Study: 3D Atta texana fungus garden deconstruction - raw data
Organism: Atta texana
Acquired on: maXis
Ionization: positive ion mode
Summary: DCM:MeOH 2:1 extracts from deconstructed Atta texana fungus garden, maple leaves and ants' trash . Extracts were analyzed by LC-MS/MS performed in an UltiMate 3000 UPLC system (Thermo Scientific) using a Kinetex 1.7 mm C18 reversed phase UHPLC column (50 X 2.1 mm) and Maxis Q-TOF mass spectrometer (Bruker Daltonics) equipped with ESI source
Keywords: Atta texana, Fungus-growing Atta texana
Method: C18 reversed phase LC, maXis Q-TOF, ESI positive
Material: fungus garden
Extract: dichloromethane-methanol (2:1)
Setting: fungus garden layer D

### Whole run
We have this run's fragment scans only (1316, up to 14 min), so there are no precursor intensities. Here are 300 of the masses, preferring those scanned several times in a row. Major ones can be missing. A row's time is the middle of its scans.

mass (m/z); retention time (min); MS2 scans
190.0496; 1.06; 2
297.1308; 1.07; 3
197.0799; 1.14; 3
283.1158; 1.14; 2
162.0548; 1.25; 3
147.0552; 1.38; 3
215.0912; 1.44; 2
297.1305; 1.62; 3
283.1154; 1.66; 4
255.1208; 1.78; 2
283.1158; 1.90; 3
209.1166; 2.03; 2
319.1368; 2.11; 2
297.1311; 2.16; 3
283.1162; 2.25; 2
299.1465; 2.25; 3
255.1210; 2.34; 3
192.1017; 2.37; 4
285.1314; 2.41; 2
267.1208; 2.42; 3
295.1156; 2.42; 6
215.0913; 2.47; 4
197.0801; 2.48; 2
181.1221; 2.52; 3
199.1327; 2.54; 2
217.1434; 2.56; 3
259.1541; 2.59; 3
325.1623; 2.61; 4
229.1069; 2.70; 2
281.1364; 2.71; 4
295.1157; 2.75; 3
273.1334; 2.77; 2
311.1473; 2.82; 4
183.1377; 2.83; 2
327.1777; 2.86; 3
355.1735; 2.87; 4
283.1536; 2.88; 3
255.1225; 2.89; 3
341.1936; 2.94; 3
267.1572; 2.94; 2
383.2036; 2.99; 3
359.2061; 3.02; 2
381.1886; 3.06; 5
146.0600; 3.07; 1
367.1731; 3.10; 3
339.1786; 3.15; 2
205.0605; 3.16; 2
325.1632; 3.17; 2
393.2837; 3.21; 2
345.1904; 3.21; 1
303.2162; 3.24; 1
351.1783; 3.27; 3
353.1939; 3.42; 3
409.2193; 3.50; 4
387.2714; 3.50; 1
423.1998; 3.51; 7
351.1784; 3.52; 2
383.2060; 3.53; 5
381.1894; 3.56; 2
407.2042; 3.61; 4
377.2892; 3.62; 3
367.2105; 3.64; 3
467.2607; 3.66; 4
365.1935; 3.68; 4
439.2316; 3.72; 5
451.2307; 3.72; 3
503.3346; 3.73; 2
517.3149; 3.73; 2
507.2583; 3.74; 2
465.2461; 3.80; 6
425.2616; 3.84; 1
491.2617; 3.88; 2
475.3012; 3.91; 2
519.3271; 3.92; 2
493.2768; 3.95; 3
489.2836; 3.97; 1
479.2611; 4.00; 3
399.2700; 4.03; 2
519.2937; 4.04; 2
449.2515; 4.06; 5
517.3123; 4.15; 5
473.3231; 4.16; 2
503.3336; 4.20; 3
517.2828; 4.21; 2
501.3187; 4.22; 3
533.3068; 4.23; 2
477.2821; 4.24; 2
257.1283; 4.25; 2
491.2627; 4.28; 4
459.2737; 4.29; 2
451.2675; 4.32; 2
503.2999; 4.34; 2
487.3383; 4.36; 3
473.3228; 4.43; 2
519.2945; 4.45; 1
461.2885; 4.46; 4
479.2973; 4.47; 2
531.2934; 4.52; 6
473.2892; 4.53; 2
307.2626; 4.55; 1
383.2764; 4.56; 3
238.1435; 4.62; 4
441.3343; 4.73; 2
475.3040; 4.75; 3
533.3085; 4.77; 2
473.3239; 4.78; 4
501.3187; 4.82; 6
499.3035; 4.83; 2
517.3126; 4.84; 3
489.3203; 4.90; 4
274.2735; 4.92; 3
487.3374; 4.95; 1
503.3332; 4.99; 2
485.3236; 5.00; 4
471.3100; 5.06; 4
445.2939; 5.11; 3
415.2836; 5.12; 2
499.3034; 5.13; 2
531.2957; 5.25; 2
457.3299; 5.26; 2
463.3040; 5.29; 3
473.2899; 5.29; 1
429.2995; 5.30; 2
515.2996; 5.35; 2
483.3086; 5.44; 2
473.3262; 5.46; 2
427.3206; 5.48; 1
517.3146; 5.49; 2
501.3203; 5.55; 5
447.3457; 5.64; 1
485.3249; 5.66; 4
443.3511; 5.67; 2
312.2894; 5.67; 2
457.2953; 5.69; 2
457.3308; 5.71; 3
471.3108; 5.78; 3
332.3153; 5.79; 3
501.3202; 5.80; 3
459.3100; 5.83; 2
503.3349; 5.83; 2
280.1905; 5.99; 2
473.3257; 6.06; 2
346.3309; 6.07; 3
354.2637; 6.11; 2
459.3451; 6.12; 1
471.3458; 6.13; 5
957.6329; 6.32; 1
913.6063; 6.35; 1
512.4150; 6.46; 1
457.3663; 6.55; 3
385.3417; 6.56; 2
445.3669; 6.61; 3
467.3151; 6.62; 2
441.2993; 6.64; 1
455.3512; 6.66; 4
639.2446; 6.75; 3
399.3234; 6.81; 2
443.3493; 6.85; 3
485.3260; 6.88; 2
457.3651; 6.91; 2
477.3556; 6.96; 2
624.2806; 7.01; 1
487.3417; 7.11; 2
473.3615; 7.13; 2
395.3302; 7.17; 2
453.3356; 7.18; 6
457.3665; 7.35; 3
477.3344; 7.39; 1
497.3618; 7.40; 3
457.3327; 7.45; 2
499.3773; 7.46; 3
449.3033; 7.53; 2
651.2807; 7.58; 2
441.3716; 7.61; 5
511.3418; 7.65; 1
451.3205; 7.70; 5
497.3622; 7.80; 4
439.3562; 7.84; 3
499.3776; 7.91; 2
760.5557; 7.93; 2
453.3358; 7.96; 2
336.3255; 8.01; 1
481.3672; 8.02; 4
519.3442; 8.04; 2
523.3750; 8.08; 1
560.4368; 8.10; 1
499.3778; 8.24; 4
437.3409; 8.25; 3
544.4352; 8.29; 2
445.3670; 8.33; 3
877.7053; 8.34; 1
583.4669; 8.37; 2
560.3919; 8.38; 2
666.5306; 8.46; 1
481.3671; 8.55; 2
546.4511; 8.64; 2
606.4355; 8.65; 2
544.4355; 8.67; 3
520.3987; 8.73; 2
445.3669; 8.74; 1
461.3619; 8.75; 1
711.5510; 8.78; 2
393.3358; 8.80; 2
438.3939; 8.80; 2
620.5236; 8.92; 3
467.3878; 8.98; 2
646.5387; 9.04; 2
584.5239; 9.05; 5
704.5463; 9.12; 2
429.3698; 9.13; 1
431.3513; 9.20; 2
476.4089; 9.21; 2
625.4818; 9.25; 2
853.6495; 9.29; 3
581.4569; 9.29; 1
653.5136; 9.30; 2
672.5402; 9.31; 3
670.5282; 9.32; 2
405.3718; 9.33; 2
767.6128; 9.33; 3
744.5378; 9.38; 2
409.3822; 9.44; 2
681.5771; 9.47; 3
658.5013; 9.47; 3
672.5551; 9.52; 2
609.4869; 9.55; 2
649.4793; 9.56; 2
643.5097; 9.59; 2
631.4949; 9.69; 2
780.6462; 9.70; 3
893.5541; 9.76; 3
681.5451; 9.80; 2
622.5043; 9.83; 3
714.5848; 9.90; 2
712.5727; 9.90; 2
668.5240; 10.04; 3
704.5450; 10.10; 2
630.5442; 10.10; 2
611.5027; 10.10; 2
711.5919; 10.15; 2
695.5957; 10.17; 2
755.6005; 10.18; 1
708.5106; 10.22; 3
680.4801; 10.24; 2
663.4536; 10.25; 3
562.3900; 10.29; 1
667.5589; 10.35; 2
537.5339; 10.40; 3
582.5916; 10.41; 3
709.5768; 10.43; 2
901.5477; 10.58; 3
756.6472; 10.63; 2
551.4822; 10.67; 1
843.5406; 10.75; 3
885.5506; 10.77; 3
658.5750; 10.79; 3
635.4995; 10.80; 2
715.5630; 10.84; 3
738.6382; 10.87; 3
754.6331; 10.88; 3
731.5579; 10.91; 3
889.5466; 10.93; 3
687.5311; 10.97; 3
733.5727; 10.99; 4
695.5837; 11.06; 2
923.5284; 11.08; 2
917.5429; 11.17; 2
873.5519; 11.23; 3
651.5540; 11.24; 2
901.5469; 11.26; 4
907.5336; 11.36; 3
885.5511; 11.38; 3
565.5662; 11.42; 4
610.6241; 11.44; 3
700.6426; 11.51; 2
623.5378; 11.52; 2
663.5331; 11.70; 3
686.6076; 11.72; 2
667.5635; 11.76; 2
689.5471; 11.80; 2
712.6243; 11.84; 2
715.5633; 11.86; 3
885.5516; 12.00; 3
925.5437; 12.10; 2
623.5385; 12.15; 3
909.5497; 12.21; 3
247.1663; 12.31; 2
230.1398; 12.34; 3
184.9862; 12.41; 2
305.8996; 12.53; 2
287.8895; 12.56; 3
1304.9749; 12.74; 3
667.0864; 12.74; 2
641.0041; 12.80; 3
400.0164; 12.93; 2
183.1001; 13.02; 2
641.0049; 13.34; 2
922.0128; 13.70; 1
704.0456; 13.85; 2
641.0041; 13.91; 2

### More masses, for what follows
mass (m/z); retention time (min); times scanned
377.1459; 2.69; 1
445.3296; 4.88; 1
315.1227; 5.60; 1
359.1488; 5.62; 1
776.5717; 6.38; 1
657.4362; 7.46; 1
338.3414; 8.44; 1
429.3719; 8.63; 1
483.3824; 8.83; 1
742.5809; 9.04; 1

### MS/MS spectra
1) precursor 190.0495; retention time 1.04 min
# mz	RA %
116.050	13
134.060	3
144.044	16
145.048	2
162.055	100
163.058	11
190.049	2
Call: Likely Kynurenic acid, O=C(O)c1cc(=O)c2ccccc2[nH]1 (C10H7NO3, [M+H]+). Class: Quinolines and derivatives.
Structure candidates for C10H7NO3 [M+H]+, most likely first:
- Kynurenic acid, O=C(O)c1cc(=O)c2ccccc2[nH]1 (80%)
- 8-hydroxy-2-quinolinecarboxylic acid, O=C(O)c1ccc2cccc(O)c2n1 (5%)
- other (15%)
Assigned peaks:
- 116.050 = C8H6N+ (C2H2O3 lost)
- 144.044 = C9H6NO+ (CH2O2 lost)
- 162.055 = C9H8NO2+ (CO lost)
- 190.049 = precursor

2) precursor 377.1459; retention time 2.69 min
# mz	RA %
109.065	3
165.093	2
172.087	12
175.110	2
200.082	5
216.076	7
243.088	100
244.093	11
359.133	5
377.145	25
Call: Best structure, with high confidence: Riboflavin, Cc1cc2nc3c(=O)[nH]c(=O)nc-3n(CC(O)C(O)C(O)CO)c2cc1C (C17H20N4O6, [M+H]+).
Structure candidates for C17H20N4O6 [M+H]+, most likely first:
- Riboflavin, Cc1cc2nc3c(=O)[nH]c(=O)nc-3n(CC(O)C(O)C(O)CO)c2cc1C (92%)
- other (8%)
Assigned peaks:
- 172.087 = C10H10N3+
- 200.082 = C11H10N3O+
- 216.076 = C11H10N3O2+
- 243.088 = C12H11N4O2+ (piece *n1c2nc(=O)[nH]c(=O)c-2nc2cc(C)c(C)cc21)
- 359.133 = C17H19N4O5+ (H2O lost)
- 377.145 = precursor

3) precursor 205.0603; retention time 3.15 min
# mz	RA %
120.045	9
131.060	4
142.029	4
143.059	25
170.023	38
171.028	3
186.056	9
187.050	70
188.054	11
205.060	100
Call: Tentatively 2-amino-4-oxo-1H-quinoline-3-carboxylic acid, Nc1[nH]c2ccccc2c(=O)c1C(=O)O (C10H8N2O3, [M+H]+). Class: Quinolines and derivatives.
Structure candidates for C10H8N2O3 [M+H]+, most likely first:
- 2-amino-4-oxo-1H-quinoline-3-carboxylic acid, Nc1[nH]c2ccccc2c(=O)c1C(=O)O (62%)
- other (38%)
Assigned peaks:
- 120.045 = C7H6NO+ (C3H3NO2 lost)
- 131.060 = C8H7N2+ (C2H2O3 lost)
- 143.059 = C9H7N2+ (CH2O3 lost)
- 187.050 = C10H7N2O2+ (H2O lost)
- 205.060 = precursor

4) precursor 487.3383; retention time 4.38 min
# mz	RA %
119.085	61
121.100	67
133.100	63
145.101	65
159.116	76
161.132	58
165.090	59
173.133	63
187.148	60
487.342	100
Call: Likely 11-Anhydro-16-oxoalisol A, CC(CC(O)C(O)C(C)(C)O)C1=C2C=CC3C4(C)CCC(=O)C(C)(C)C4CCC3(C)C2(C)CC1=O (C30H46O5, [M+H]+). This scan alone may not settle the call.
Structure candidates for C30H46O5 [M+H]+, most likely first:
- 11-Anhydro-16-oxoalisol A, CC(CC(O)C(O)C(C)(C)O)C1=C2C=CC3C4(C)CCC(=O)C(C)(C)C4CCC3(C)C2(C)CC1=O (75%)
- other (25%)
Assigned peaks:
- 119.085 = C9H11+
- 159.116 = C12H15+
- 161.132 = C12H17+
- 173.133 = C13H17+
- 187.148 = C14H19+
- 487.342 = precursor

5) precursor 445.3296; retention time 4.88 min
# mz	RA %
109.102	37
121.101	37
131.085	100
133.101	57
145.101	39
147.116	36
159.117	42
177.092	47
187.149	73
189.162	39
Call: [M+H]+ of C28H44O4; a weak lead is CCC=CCC=CCC=CCC=CCC=CCCCC(=O)OC(CCCCC)CC(=O)O or something close to it.
Structure candidates for C28H44O4 [M+H]+, most likely first:
- CCC=CCC=CCC=CCC=CCC=CCCCC(=O)OC(CCCCC)CC(=O)O (13%)
- CCC=CCC=CCC=CCC=CCC=CCCCCCC(=O)OC(CCC)CC(=O)O (13%)
- other (74%)
Assigned peaks:
- 131.085 = C10H11+
- 147.116 = C11H15+
- 159.117 = C12H15+
- 187.149 = C14H19+

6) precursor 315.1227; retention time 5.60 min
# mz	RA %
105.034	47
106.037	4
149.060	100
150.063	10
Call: Likely Diethylene glycol dibenzoate, O=C(OCCOCCOC(=O)c1ccccc1)c1ccccc1 (C18H18O5, [M+H]+).
Structure candidates for C18H18O5 [M+H]+, most likely first:
- Diethylene glycol dibenzoate, O=C(OCCOCCOC(=O)c1ccccc1)c1ccccc1 (84%)
- other (16%)
Assigned peaks:
- 105.034 = C7H5O+ benzoyl
- 149.060 = C9H9O2+ (piece *CCOC(=O)c1ccccc1)

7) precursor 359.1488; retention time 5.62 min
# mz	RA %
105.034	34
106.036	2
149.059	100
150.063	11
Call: Likely Triethylene glycol dibenzoate, O=C(OCCOCCOCCOC(=O)c1ccccc1)c1ccccc1 (C20H22O6, [M+H]+).
Structure candidates for C20H22O6 [M+H]+, most likely first:
- Triethylene glycol dibenzoate, O=C(OCCOCCOCCOC(=O)c1ccccc1)c1ccccc1 (89%)
- other (11%)
Assigned peaks:
- 105.034 = C7H5O+ benzoyl
- 149.059 = C9H9O2+ (piece *CCOC(=O)c1ccccc1)

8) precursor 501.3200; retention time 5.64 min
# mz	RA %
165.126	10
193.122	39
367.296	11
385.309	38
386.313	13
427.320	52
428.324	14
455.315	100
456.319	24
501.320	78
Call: C30H45O6+; most likely C30H44O6 as [M+H]+. No structure assigned.
Assigned peaks:
- 165.126 = C11H17O+
- 193.122 = C12H17O2+
- 385.309 = C26H41O2+
- 427.320 = C28H43O3+ (C2H2O3 lost)
- 455.315 = C29H43O4+ (CH2O2 lost)
- 501.320 = precursor

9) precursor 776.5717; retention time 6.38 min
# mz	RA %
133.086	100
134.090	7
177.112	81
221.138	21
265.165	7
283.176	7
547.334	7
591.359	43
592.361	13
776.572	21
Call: Likely CCCCCCCCCCCCOCCOCCOCCOCCOCCOCCOCCOCCOCCOCCOCCOCCOCCO or a close isomer (C38H78O14, [M+NH4]+).
Assigned peaks:
- 177.112 = C8H17O4+
- 221.138 = C10H21O5+
- 265.165 = C12H25O6+
- 283.176 = C12H27O7+
- 547.334 = C24H51O13+
- 591.359 = C26H55O14+
- 776.572 = precursor

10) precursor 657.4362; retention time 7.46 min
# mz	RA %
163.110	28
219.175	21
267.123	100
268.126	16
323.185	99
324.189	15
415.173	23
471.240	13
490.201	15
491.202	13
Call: Tentatively CC(C)(C)c1cc(CCC(=O)OCC(CO)(CO)COC(=O)CCc2cc(C(C)(C)C)c(O)c(C(C)(C)C)c2)cc(C(C)(C)C)c1O (C39H60O8, [M+H]+).
Structure candidates for C39H60O8 [M+H]+, most likely first:
- CC(C)(C)c1cc(CCC(=O)OCC(CO)(CO)COC(=O)CCc2cc(C(C)(C)C)c(O)c(C(C)(C)C)c2)cc(C(C)(C)C)c1O (62%)
- CC(C)(C)c1cc(CCC(=O)OCC(C)(COC(=O)CCc2cc(C(C)(C)C)c(O)c(C(C)(C)C)c2)C(O)O)cc(C(C)(C)C)c1O (7%)
- other (31%)
Assigned peaks:
- 219.175 = C15H23O+
- 267.123 = C14H19O5+
- 323.185 = C18H27O5+
- 415.173 = C23H27O7+
- 471.240 = C27H35O7+

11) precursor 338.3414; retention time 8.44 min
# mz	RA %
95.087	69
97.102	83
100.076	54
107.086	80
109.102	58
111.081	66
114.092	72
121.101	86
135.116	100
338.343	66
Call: Tentatively the lipid FA 22:1 amide (C22H43NO, [M+H]+).
Assigned peaks:
- 97.102 = C7H13+
- 100.076 = C5H10NO+
- 109.102 = C8H13+
- 111.081 = C7H11O+
- 114.092 = C6H12NO+
- 338.343 = precursor

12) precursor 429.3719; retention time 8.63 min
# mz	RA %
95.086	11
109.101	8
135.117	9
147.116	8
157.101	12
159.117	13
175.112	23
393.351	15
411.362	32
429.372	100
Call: [M+H]+ of C29H48O2; a weak lead is CCC(CCC(C)C1CCC2C3C(=O)C=C4CC(O)CCC4(C)C3CCC12C)C(C)C or something close to it. Class: Steroids and steroid derivatives.
Structure candidates for C29H48O2 [M+H]+, most likely first:
- CCC(CCC(C)C1CCC2C3C(=O)C=C4CC(O)CCC4(C)C3CCC12C)C(C)C (35%)
- CCC(CCC(C)C1CCC2C3C(C=O)=C4CC(O)CCC4(C)C3CCC12C)C(C)C (7%)
- Stigmastane-3,6-dione, CCC(CCC(C)C1CCC2C3CC(=O)C4CC(=O)CCC4(C)C3CCC12C)C(C)C (5%)
- other (53%)
Assigned peaks:
- 95.086 = C7H11+
- 109.101 = C8H13+
- 147.116 = C11H15+
- 157.101 = C12H13+
- 159.117 = C12H15+
- 175.112 = C12H15O+
- 393.351 = C29H45+ (2 H2O lost)
- 411.362 = C29H47O+ (H2O lost)
- 429.372 = precursor

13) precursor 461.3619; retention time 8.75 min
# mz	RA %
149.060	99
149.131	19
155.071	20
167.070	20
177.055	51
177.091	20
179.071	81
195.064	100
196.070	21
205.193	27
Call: [M+H]+ of C29H48O4; a weak lead is Cc1c(C)c2c(c(C(=O)O)c1O)CCC(C)(CCCC(C)CCCC(C)CCCC(C)C)O2 or something close to it. This scan alone may not settle the call.
Structure candidates for C29H48O4 [M+H]+, most likely first:
- Cc1c(C)c2c(c(C(=O)O)c1O)CCC(C)(CCCC(C)CCCC(C)CCCC(C)C)O2 (20%)
- Cc1c(O)c(C)c(C(=O)O)c2c1CCC(C)(CCCC(C)CCCC(C)CCCC(C)C)O2 (7%)
- CCCCCCCCCCCCCCCCC1(C)CCc2c(c(C)c(C)c(O)c2C(=O)O)O1 (5%)
- Cc1c(O)c(C(=O)O)c(C)c2c1CCC(C)(CCCC(C)CCCC(C)CCCC(C)C)O2 (in silico) (3%)
- other (65%)
Assigned peaks:
- 149.060 = C9H9O2+
- 155.071 = C8H11O3+
- 167.070 = C9H11O3+
- 177.055 = C10H9O3+
- 177.091 = C11H13O2+
- 179.071 = C10H11O3+
- 195.064 = C10H11O4+

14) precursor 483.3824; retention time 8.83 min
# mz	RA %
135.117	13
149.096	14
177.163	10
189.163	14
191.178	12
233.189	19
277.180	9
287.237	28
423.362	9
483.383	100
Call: [M+H]+ of C32H50O3; a weak lead is CC(=O)OC1CCC2(C)C(CCC3(C)C2C(=O)C=C2C4C(C)C(C)CCC4(C)CCC23C)C1(C)C or something close to it.
Structure candidates for C32H50O3 [M+H]+, most likely first:
- CC(=O)OC1CCC2(C)C(CCC3(C)C2C(=O)C=C2C4C(C)C(C)CCC4(C)CCC23C)C1(C)C (17%)
- CC(=O)OC1CCC2(C)C(CCC3(C)C2C(=O)C=C2C4CC(C)(C)CCC4(C)CCC23C)C1(C)C (9%)
- CC(=O)OC1CCC2(C)C3=CC(=O)C4C5CC(C)(C)CCC5(C)CCC4(C)C3(C)CCC2C1(C)C (4%)
- CC(=O)OC1CCC2(C)C(CCC3(C)C2C(=O)C=C2C4C(C(C)C)CCC4(C)CCC23C)C1(C)C (4%)
- other (66%)
Assigned peaks:
- 149.096 = C10H13O+
- 177.163 = C13H21+
- 189.163 = C14H21+
- 191.178 = C14H23+
- 233.189 = C16H25O+
- 277.180 = C17H25O3+
- 287.237 = C20H31O+
- 423.362 = C30H47O+ (C2H4O2 lost)
- 483.383 = precursor

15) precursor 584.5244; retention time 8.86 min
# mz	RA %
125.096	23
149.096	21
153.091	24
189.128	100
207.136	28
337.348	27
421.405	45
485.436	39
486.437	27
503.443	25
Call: C35H70NO5+; most likely C35H66O5 as [M+NH4]+. No structure assigned.
Assigned peaks:
- 125.096 = C8H13O+
- 149.096 = C10H13O+
- 153.091 = C9H13O2+
- 189.128 = C13H17O+
- 337.348 = C23H45O+
- 421.405 = C28H53O2+
- 485.436 = C33H57O2+
- 503.443 = C33H59O3+

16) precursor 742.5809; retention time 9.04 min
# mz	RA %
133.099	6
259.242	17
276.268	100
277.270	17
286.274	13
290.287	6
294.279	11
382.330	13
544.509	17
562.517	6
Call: Lipid HexCer 36:2;O3 (C42H79NO9, [M+H]+); chains and positions are not fixed.
Assigned peaks:
- 259.242 = C19H31+
- 276.268 = C19H34N+
- 286.274 = C17H36NO2+
- 294.279 = C19H36NO+
- 382.330 = C23H44NO3+
- 544.509 = C36H66NO2+
- 562.517 = C36H68NO3+

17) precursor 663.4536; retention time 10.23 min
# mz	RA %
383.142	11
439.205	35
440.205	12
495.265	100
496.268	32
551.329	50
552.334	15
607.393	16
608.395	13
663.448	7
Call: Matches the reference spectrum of Tris(2,4-di-tert-butylphenyl)phosphate. Formula C42H63O4P, ion [M+H]+, structure CC(C)(C)c1ccc(OP(=O)(Oc2ccc(C(C)(C)C)cc2C(C)(C)C)Oc2ccc(C(C)(C)C)cc2C(C)(C)C)c(C(C)(C)C)c1.
Assigned peaks:
- 383.142 = C22H24O4P+
- 495.265 = C30H40O4P+
- 551.329 = C34H48O4P+
- 607.393 = C38H56O4P+ (C4H8 lost)
- 608.395 = C38H57O4P+•
- 663.448 = precursor

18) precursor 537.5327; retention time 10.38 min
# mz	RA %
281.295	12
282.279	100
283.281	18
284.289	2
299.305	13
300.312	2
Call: [M+H]+ of C34H68N2O2; a weak lead is N-[2-(hexadecanoylamino)ethyl]hexadecanamide, CCCCCCCCCCCCCCCC(=O)NCCNC(=O)CCCCCCCCCCCCCCC or something close to it. Class: Fatty Acyls.
Assigned peaks:
- 281.295 = C18H37N2+
- 282.279 = C18H36NO+
- 299.305 = C18H39N2O+

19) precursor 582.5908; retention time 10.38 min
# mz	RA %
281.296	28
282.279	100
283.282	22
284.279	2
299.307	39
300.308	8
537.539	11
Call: Likely N-[2-(hexadecanoylamino)ethyl]octadecanamide, CCCCCCCCCCCCCCCCCC(=O)NCCNC(=O)CCCCCCCCCCCCCCC or a close isomer (C36H72N2O2, [M+NH4]+).
Assigned peaks:
- 281.296 = C18H37N2+
- 282.279 = C18H36NO+

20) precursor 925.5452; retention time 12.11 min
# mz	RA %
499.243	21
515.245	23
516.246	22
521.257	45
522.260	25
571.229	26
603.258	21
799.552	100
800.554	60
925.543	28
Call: Likely C=Cc1c(C)c2cc3nc(c4c5nc(cc6[nH]c(cc1[nH]2)c(C)c6CC)C(C)=C5C(=O)OC4(O)C(=O)OC)C(CCC(=O)OCC=C(C)CCCC(C)CCCC(C)CCCC(C)C)C3C or a close isomer (C55H74N4O7, [M+Na]+).

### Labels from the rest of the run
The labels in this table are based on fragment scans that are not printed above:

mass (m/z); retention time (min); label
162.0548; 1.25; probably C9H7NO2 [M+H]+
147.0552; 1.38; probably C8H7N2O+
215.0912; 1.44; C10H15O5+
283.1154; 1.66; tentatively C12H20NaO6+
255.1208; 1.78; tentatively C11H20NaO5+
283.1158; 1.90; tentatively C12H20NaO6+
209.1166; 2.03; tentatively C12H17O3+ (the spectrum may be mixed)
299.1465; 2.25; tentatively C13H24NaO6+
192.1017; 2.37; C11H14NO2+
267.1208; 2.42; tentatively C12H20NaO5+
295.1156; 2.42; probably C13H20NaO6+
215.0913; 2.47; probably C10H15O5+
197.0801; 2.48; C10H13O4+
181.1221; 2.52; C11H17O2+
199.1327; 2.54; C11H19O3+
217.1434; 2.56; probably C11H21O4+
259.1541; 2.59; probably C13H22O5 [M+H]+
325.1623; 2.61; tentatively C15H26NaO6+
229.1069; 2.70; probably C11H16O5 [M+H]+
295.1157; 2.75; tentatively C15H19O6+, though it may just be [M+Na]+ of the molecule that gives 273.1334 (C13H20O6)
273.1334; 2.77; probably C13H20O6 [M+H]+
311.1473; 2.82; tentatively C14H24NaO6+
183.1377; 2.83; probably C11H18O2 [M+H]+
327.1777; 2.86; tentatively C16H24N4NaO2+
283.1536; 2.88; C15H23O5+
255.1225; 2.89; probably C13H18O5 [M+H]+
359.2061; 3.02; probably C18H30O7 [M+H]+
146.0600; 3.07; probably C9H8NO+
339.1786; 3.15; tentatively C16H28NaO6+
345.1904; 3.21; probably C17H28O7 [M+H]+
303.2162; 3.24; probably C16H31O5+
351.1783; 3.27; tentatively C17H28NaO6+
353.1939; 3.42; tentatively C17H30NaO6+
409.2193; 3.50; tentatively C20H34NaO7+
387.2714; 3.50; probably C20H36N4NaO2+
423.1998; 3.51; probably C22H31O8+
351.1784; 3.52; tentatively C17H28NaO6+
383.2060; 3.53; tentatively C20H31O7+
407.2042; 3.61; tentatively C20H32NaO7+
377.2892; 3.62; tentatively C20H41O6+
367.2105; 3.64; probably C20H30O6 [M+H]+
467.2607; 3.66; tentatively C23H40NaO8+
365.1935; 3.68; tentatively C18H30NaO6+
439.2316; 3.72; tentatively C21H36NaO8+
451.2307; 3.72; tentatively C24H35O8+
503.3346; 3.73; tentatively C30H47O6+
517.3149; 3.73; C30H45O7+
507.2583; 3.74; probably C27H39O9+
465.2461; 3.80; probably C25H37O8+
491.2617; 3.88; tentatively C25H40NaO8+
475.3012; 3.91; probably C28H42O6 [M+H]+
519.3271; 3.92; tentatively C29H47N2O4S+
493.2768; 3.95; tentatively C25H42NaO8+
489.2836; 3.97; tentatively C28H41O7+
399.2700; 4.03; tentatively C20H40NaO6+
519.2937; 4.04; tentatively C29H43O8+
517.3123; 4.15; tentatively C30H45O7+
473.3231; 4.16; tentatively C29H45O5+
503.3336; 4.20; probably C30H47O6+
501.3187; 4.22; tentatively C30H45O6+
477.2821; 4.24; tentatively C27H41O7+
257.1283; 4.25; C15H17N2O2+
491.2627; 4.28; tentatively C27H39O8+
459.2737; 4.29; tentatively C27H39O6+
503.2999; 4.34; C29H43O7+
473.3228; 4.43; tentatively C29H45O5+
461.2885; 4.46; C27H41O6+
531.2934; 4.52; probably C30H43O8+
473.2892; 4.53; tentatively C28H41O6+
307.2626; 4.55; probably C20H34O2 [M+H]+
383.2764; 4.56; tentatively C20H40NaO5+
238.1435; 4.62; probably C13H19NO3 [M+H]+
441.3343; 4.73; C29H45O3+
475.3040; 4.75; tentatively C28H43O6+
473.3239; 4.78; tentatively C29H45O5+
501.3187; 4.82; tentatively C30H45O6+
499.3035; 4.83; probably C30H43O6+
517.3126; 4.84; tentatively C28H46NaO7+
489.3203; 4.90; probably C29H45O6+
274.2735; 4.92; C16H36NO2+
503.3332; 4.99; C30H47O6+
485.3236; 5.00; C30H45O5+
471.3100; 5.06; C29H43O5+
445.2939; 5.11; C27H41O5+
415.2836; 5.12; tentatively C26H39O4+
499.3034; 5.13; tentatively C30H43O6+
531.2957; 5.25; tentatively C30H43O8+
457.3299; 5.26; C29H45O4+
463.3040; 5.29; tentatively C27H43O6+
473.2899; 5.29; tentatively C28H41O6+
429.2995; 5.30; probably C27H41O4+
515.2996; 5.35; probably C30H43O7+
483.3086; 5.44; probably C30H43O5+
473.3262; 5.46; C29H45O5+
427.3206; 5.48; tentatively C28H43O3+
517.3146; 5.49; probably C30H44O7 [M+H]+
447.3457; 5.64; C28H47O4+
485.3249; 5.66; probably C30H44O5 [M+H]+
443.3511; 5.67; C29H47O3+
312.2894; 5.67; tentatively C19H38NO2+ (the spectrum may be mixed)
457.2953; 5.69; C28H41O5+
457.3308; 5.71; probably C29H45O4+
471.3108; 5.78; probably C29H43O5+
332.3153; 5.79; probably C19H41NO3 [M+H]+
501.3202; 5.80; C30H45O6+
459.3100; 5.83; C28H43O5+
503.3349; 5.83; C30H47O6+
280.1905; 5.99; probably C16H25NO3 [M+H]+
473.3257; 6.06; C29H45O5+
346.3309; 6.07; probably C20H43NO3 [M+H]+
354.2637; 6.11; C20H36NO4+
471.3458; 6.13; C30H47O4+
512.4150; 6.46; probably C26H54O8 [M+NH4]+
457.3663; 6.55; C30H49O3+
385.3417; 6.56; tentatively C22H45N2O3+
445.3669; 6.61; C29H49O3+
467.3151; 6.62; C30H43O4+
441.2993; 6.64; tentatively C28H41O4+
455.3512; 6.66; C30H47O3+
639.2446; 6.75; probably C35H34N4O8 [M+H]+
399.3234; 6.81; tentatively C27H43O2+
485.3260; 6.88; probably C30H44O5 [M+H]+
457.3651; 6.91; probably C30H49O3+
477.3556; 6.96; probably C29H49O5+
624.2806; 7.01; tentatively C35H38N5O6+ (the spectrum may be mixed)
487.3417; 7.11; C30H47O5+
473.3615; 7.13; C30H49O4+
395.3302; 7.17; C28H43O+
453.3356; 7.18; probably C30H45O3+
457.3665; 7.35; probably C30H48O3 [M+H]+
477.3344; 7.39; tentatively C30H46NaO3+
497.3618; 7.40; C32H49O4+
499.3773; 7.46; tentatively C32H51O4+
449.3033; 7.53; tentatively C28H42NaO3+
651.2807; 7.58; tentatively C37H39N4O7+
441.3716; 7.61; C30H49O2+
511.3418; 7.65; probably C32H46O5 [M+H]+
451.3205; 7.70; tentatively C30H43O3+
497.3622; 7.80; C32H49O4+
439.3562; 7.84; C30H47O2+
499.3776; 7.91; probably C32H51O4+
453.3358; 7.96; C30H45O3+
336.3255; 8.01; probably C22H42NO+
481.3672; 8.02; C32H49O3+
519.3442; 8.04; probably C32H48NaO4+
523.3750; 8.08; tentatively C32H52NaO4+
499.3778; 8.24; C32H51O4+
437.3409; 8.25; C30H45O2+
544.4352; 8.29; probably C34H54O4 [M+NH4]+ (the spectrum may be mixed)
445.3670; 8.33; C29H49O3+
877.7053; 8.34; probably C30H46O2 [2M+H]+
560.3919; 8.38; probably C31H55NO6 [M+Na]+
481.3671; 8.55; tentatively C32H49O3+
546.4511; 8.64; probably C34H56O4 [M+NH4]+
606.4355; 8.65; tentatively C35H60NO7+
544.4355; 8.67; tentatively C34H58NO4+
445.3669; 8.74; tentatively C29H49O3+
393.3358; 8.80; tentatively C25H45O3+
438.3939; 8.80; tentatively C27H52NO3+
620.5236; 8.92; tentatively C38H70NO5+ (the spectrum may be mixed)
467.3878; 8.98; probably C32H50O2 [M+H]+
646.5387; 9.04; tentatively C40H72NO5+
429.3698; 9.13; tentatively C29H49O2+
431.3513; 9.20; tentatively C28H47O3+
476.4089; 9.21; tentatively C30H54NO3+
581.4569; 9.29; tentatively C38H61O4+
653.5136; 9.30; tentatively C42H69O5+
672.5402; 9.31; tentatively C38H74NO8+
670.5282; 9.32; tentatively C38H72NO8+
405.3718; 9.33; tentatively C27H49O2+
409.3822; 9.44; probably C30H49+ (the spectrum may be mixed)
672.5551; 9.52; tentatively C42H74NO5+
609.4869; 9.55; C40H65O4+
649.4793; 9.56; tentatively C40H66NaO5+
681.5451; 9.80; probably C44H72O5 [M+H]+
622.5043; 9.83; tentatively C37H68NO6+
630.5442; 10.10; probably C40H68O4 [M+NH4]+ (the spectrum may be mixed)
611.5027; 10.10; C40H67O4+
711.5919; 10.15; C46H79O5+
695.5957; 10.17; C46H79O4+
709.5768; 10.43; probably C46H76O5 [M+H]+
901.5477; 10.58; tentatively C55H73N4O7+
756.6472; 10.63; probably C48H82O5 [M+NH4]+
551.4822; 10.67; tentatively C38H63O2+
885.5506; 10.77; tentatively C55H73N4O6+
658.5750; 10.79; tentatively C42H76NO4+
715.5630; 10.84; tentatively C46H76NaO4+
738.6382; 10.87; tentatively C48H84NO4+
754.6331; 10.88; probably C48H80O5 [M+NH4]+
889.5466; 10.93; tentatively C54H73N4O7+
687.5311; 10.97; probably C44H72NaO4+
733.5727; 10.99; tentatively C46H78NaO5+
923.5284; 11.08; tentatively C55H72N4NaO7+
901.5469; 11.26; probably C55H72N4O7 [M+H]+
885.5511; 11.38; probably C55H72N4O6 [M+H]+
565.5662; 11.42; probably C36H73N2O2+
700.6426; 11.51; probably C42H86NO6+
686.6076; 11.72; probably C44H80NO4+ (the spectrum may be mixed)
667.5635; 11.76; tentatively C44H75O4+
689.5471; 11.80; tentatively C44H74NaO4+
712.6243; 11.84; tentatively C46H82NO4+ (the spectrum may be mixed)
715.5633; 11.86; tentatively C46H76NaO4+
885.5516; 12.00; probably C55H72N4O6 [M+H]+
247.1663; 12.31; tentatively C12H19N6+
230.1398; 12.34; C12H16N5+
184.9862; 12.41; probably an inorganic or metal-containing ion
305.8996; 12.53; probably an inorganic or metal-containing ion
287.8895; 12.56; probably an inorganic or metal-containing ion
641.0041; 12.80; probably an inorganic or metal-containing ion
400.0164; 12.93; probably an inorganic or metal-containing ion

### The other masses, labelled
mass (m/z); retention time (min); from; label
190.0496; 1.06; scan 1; likely Kynurenic acid, C10H7NO3 [M+H]+
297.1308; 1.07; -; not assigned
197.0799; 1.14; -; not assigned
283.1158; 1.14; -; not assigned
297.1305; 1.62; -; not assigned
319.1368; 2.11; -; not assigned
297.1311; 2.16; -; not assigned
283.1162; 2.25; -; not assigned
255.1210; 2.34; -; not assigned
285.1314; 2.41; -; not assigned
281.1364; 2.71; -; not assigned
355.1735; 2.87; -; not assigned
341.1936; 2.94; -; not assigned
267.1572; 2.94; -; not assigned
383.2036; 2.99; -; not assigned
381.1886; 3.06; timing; probably [M+Na]+ of the molecule that gives 359.2061 (C18H30O7)
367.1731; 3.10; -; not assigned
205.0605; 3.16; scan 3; tentatively 2-amino-4-oxo-1H-quinoline-3-carboxylic acid, C10H8N2O3 [M+H]+
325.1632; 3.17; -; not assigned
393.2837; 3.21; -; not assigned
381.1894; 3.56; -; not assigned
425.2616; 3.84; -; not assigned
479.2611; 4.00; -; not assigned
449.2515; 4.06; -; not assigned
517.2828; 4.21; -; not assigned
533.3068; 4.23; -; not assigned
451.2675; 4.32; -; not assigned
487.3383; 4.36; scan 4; likely 11-Anhydro-16-oxoalisol A, C30H46O5 [M+H]+
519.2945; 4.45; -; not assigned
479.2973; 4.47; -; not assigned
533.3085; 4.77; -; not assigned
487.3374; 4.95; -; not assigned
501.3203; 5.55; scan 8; probably C30H44O6 [M+H]+
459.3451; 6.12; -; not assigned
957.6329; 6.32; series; likely a PEG-type polymer or detergent, in a series with steps of C2H4O
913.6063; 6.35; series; likely a PEG-type polymer or detergent, in a series with steps of C2H4O
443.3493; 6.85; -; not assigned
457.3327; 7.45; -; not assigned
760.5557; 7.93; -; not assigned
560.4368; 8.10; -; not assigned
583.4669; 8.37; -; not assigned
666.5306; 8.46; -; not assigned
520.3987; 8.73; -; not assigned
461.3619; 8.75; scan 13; tentatively Cc1c(C)c2c(c(C(=O)O)c1O)CCC(C)(CCCC(C)CCCC(C)CCCC(C)C)O2 or an isomer, C29H48O4 [M+H]+
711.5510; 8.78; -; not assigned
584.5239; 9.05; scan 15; probably C35H66O5 [M+NH4]+
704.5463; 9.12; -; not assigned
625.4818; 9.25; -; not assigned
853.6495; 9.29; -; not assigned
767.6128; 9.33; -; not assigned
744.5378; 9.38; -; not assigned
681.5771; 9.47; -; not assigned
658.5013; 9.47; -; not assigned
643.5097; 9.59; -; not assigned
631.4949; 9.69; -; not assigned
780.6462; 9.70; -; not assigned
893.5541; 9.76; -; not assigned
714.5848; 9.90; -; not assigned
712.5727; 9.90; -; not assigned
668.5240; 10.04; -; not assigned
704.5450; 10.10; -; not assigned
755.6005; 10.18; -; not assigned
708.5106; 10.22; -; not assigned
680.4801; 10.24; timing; probably [M+NH4]+ of the molecule that gives 663.4536 (putatively Tris(2,4-di-tert-butylphenyl)phosphate), usually a lab contaminant
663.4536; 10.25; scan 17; putatively Tris(2,4-di-tert-butylphenyl)phosphate, C42H63O4P [M+H]+, usually a lab contaminant
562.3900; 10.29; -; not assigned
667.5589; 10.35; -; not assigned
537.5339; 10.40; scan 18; tentatively N-[2-(hexadecanoylamino)ethyl]hexadecanamide or an isomer, C34H68N2O2 [M+H]+, usually a lab contaminant
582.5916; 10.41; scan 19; likely N-[2-(hexadecanoylamino)ethyl]octadecanamide or an isomer, C36H72N2O2 [M+NH4]+, usually a lab contaminant
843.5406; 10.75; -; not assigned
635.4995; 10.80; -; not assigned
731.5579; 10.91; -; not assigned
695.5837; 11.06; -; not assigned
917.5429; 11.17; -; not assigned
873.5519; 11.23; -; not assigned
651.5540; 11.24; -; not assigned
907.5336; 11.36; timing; probably [M+Na]+ of the molecule that gives 885.5511 (C55H72N4O6)
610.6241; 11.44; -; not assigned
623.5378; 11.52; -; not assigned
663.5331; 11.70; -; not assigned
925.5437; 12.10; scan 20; likely C=Cc1c(C)c2cc3nc(c4c5nc(cc6[nH]c(cc1[nH]2)c(C)c6CC)C(C)=C5C(=O)OC4(O)C(=O)OC)C(CCC(=O)OCC=C(C)CCCC(C)CCCC(C)CCCC(C)C)C3C or an isomer, C55H74N4O7 [M+Na]+
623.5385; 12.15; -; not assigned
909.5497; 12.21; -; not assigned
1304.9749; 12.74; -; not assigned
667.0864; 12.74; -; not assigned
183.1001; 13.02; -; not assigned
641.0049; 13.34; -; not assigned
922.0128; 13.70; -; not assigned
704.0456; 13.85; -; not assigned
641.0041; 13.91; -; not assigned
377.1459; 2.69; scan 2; Riboflavin, C17H20N4O6 [M+H]+
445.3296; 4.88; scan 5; tentatively CCC=CCC=CCC=CCC=CCC=CCCCC(=O)OC(CCCCC)CC(=O)O or an isomer, C28H44O4 [M+H]+
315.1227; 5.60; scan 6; likely Diethylene glycol dibenzoate, C18H18O5 [M+H]+, usually a lab contaminant
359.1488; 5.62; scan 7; likely Triethylene glycol dibenzoate, C20H22O6 [M+H]+, usually a lab contaminant
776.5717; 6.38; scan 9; likely CCCCCCCCCCCCOCCOCCOCCOCCOCCOCCOCCOCCOCCOCCOCCOCCOCCO or an isomer, C38H78O14 [M+NH4]+, usually a lab contaminant
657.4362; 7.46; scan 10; tentatively CC(C)(C)c1cc(CCC(=O)OCC(CO)(CO)COC(=O)CCc2cc(C(C)(C)C)c(O)c(C(C)(C)C)c2)cc(C(C)(C)C)c1O, C39H60O8 [M+H]+, usually a lab contaminant
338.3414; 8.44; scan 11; tentatively FA 22:1 amide, C22H43NO [M+H]+, usually a lab contaminant
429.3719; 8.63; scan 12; tentatively CCC(CCC(C)C1CCC2C3C(=O)C=C4CC(O)CCC4(C)C3CCC12C)C(C)C or an isomer, C29H48O2 [M+H]+
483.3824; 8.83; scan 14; tentatively CC(=O)OC1CCC2(C)C(CCC3(C)C2C(=O)C=C2C4C(C)C(C)CCC4(C)CCC23C)C1(C)C or an isomer, C32H50O3 [M+H]+
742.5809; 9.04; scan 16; HexCer 36:2;O3, C42H79NO9 [M+H]+

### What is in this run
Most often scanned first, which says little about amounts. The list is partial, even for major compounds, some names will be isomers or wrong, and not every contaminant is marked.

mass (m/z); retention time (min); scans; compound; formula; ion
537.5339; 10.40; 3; tentatively N-[2-(hexadecanoylamino)ethyl]hexadecanamide or an isomer, usually a lab contaminant; C34H68N2O2; [M+H]+
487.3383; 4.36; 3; likely 11-Anhydro-16-oxoalisol A; C30H46O5; [M+H]+
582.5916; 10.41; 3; likely N-[2-(hexadecanoylamino)ethyl]octadecanamide or an isomer, usually a lab contaminant; C36H72N2O2; [M+NH4]+
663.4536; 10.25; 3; putatively Tris(2,4-di-tert-butylphenyl)phosphate, usually a lab contaminant; C42H63O4P; [M+H]+
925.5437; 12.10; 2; likely C=Cc1c(C)c2cc3nc(c4c5nc(cc6[nH]c(cc1[nH]2)c(C)c6CC)C(C)=C5C(=O)OC4(O)C(=O)OC)C(CCC(=O)OCC=C(C)CCCC(C)CCCC(C)CCCC(C)C)C3C or an isomer; C55H74N4O7; [M+Na]+
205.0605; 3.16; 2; tentatively 2-amino-4-oxo-1H-quinoline-3-carboxylic acid; C10H8N2O3; [M+H]+
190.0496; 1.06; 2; likely Kynurenic acid; C10H7NO3; [M+H]+
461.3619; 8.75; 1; tentatively Cc1c(C)c2c(c(C(=O)O)c1O)CCC(C)(CCCC(C)CCCC(C)CCCC(C)C)O2 or an isomer; C29H48O4; [M+H]+
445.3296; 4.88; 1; tentatively CCC=CCC=CCC=CCC=CCC=CCCCC(=O)OC(CCCCC)CC(=O)O or an isomer; C28H44O4; [M+H]+
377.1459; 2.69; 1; Riboflavin; C17H20N4O6; [M+H]+
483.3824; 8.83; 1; tentatively CC(=O)OC1CCC2(C)C(CCC3(C)C2C(=O)C=C2C4C(C)C(C)CCC4(C)CCC23C)C1(C)C or an isomer; C32H50O3; [M+H]+
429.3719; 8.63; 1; tentatively CCC(CCC(C)C1CCC2C3C(=O)C=C4CC(O)CCC4(C)C3CCC12C)C(C)C or an isomer; C29H48O2; [M+H]+
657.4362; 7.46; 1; tentatively CC(C)(C)c1cc(CCC(=O)OCC(CO)(CO)COC(=O)CCc2cc(C(C)(C)C)c(O)c(C(C)(C)C)c2)cc(C(C)(C)C)c1O, usually a lab contaminant; C39H60O8; [M+H]+
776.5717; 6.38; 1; likely CCCCCCCCCCCCOCCOCCOCCOCCOCCOCCOCCOCCOCCOCCOCCOCCOCCO or an isomer, usually a lab contaminant; C38H78O14; [M+NH4]+
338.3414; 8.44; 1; tentatively FA 22:1 amide, usually a lab contaminant; C22H43NO; [M+H]+
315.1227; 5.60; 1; likely Diethylene glycol dibenzoate, usually a lab contaminant; C18H18O5; [M+H]+
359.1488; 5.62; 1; likely Triethylene glycol dibenzoate, usually a lab contaminant; C20H22O6; [M+H]+
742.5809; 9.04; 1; HexCer 36:2;O3; C42H79NO9; [M+H]+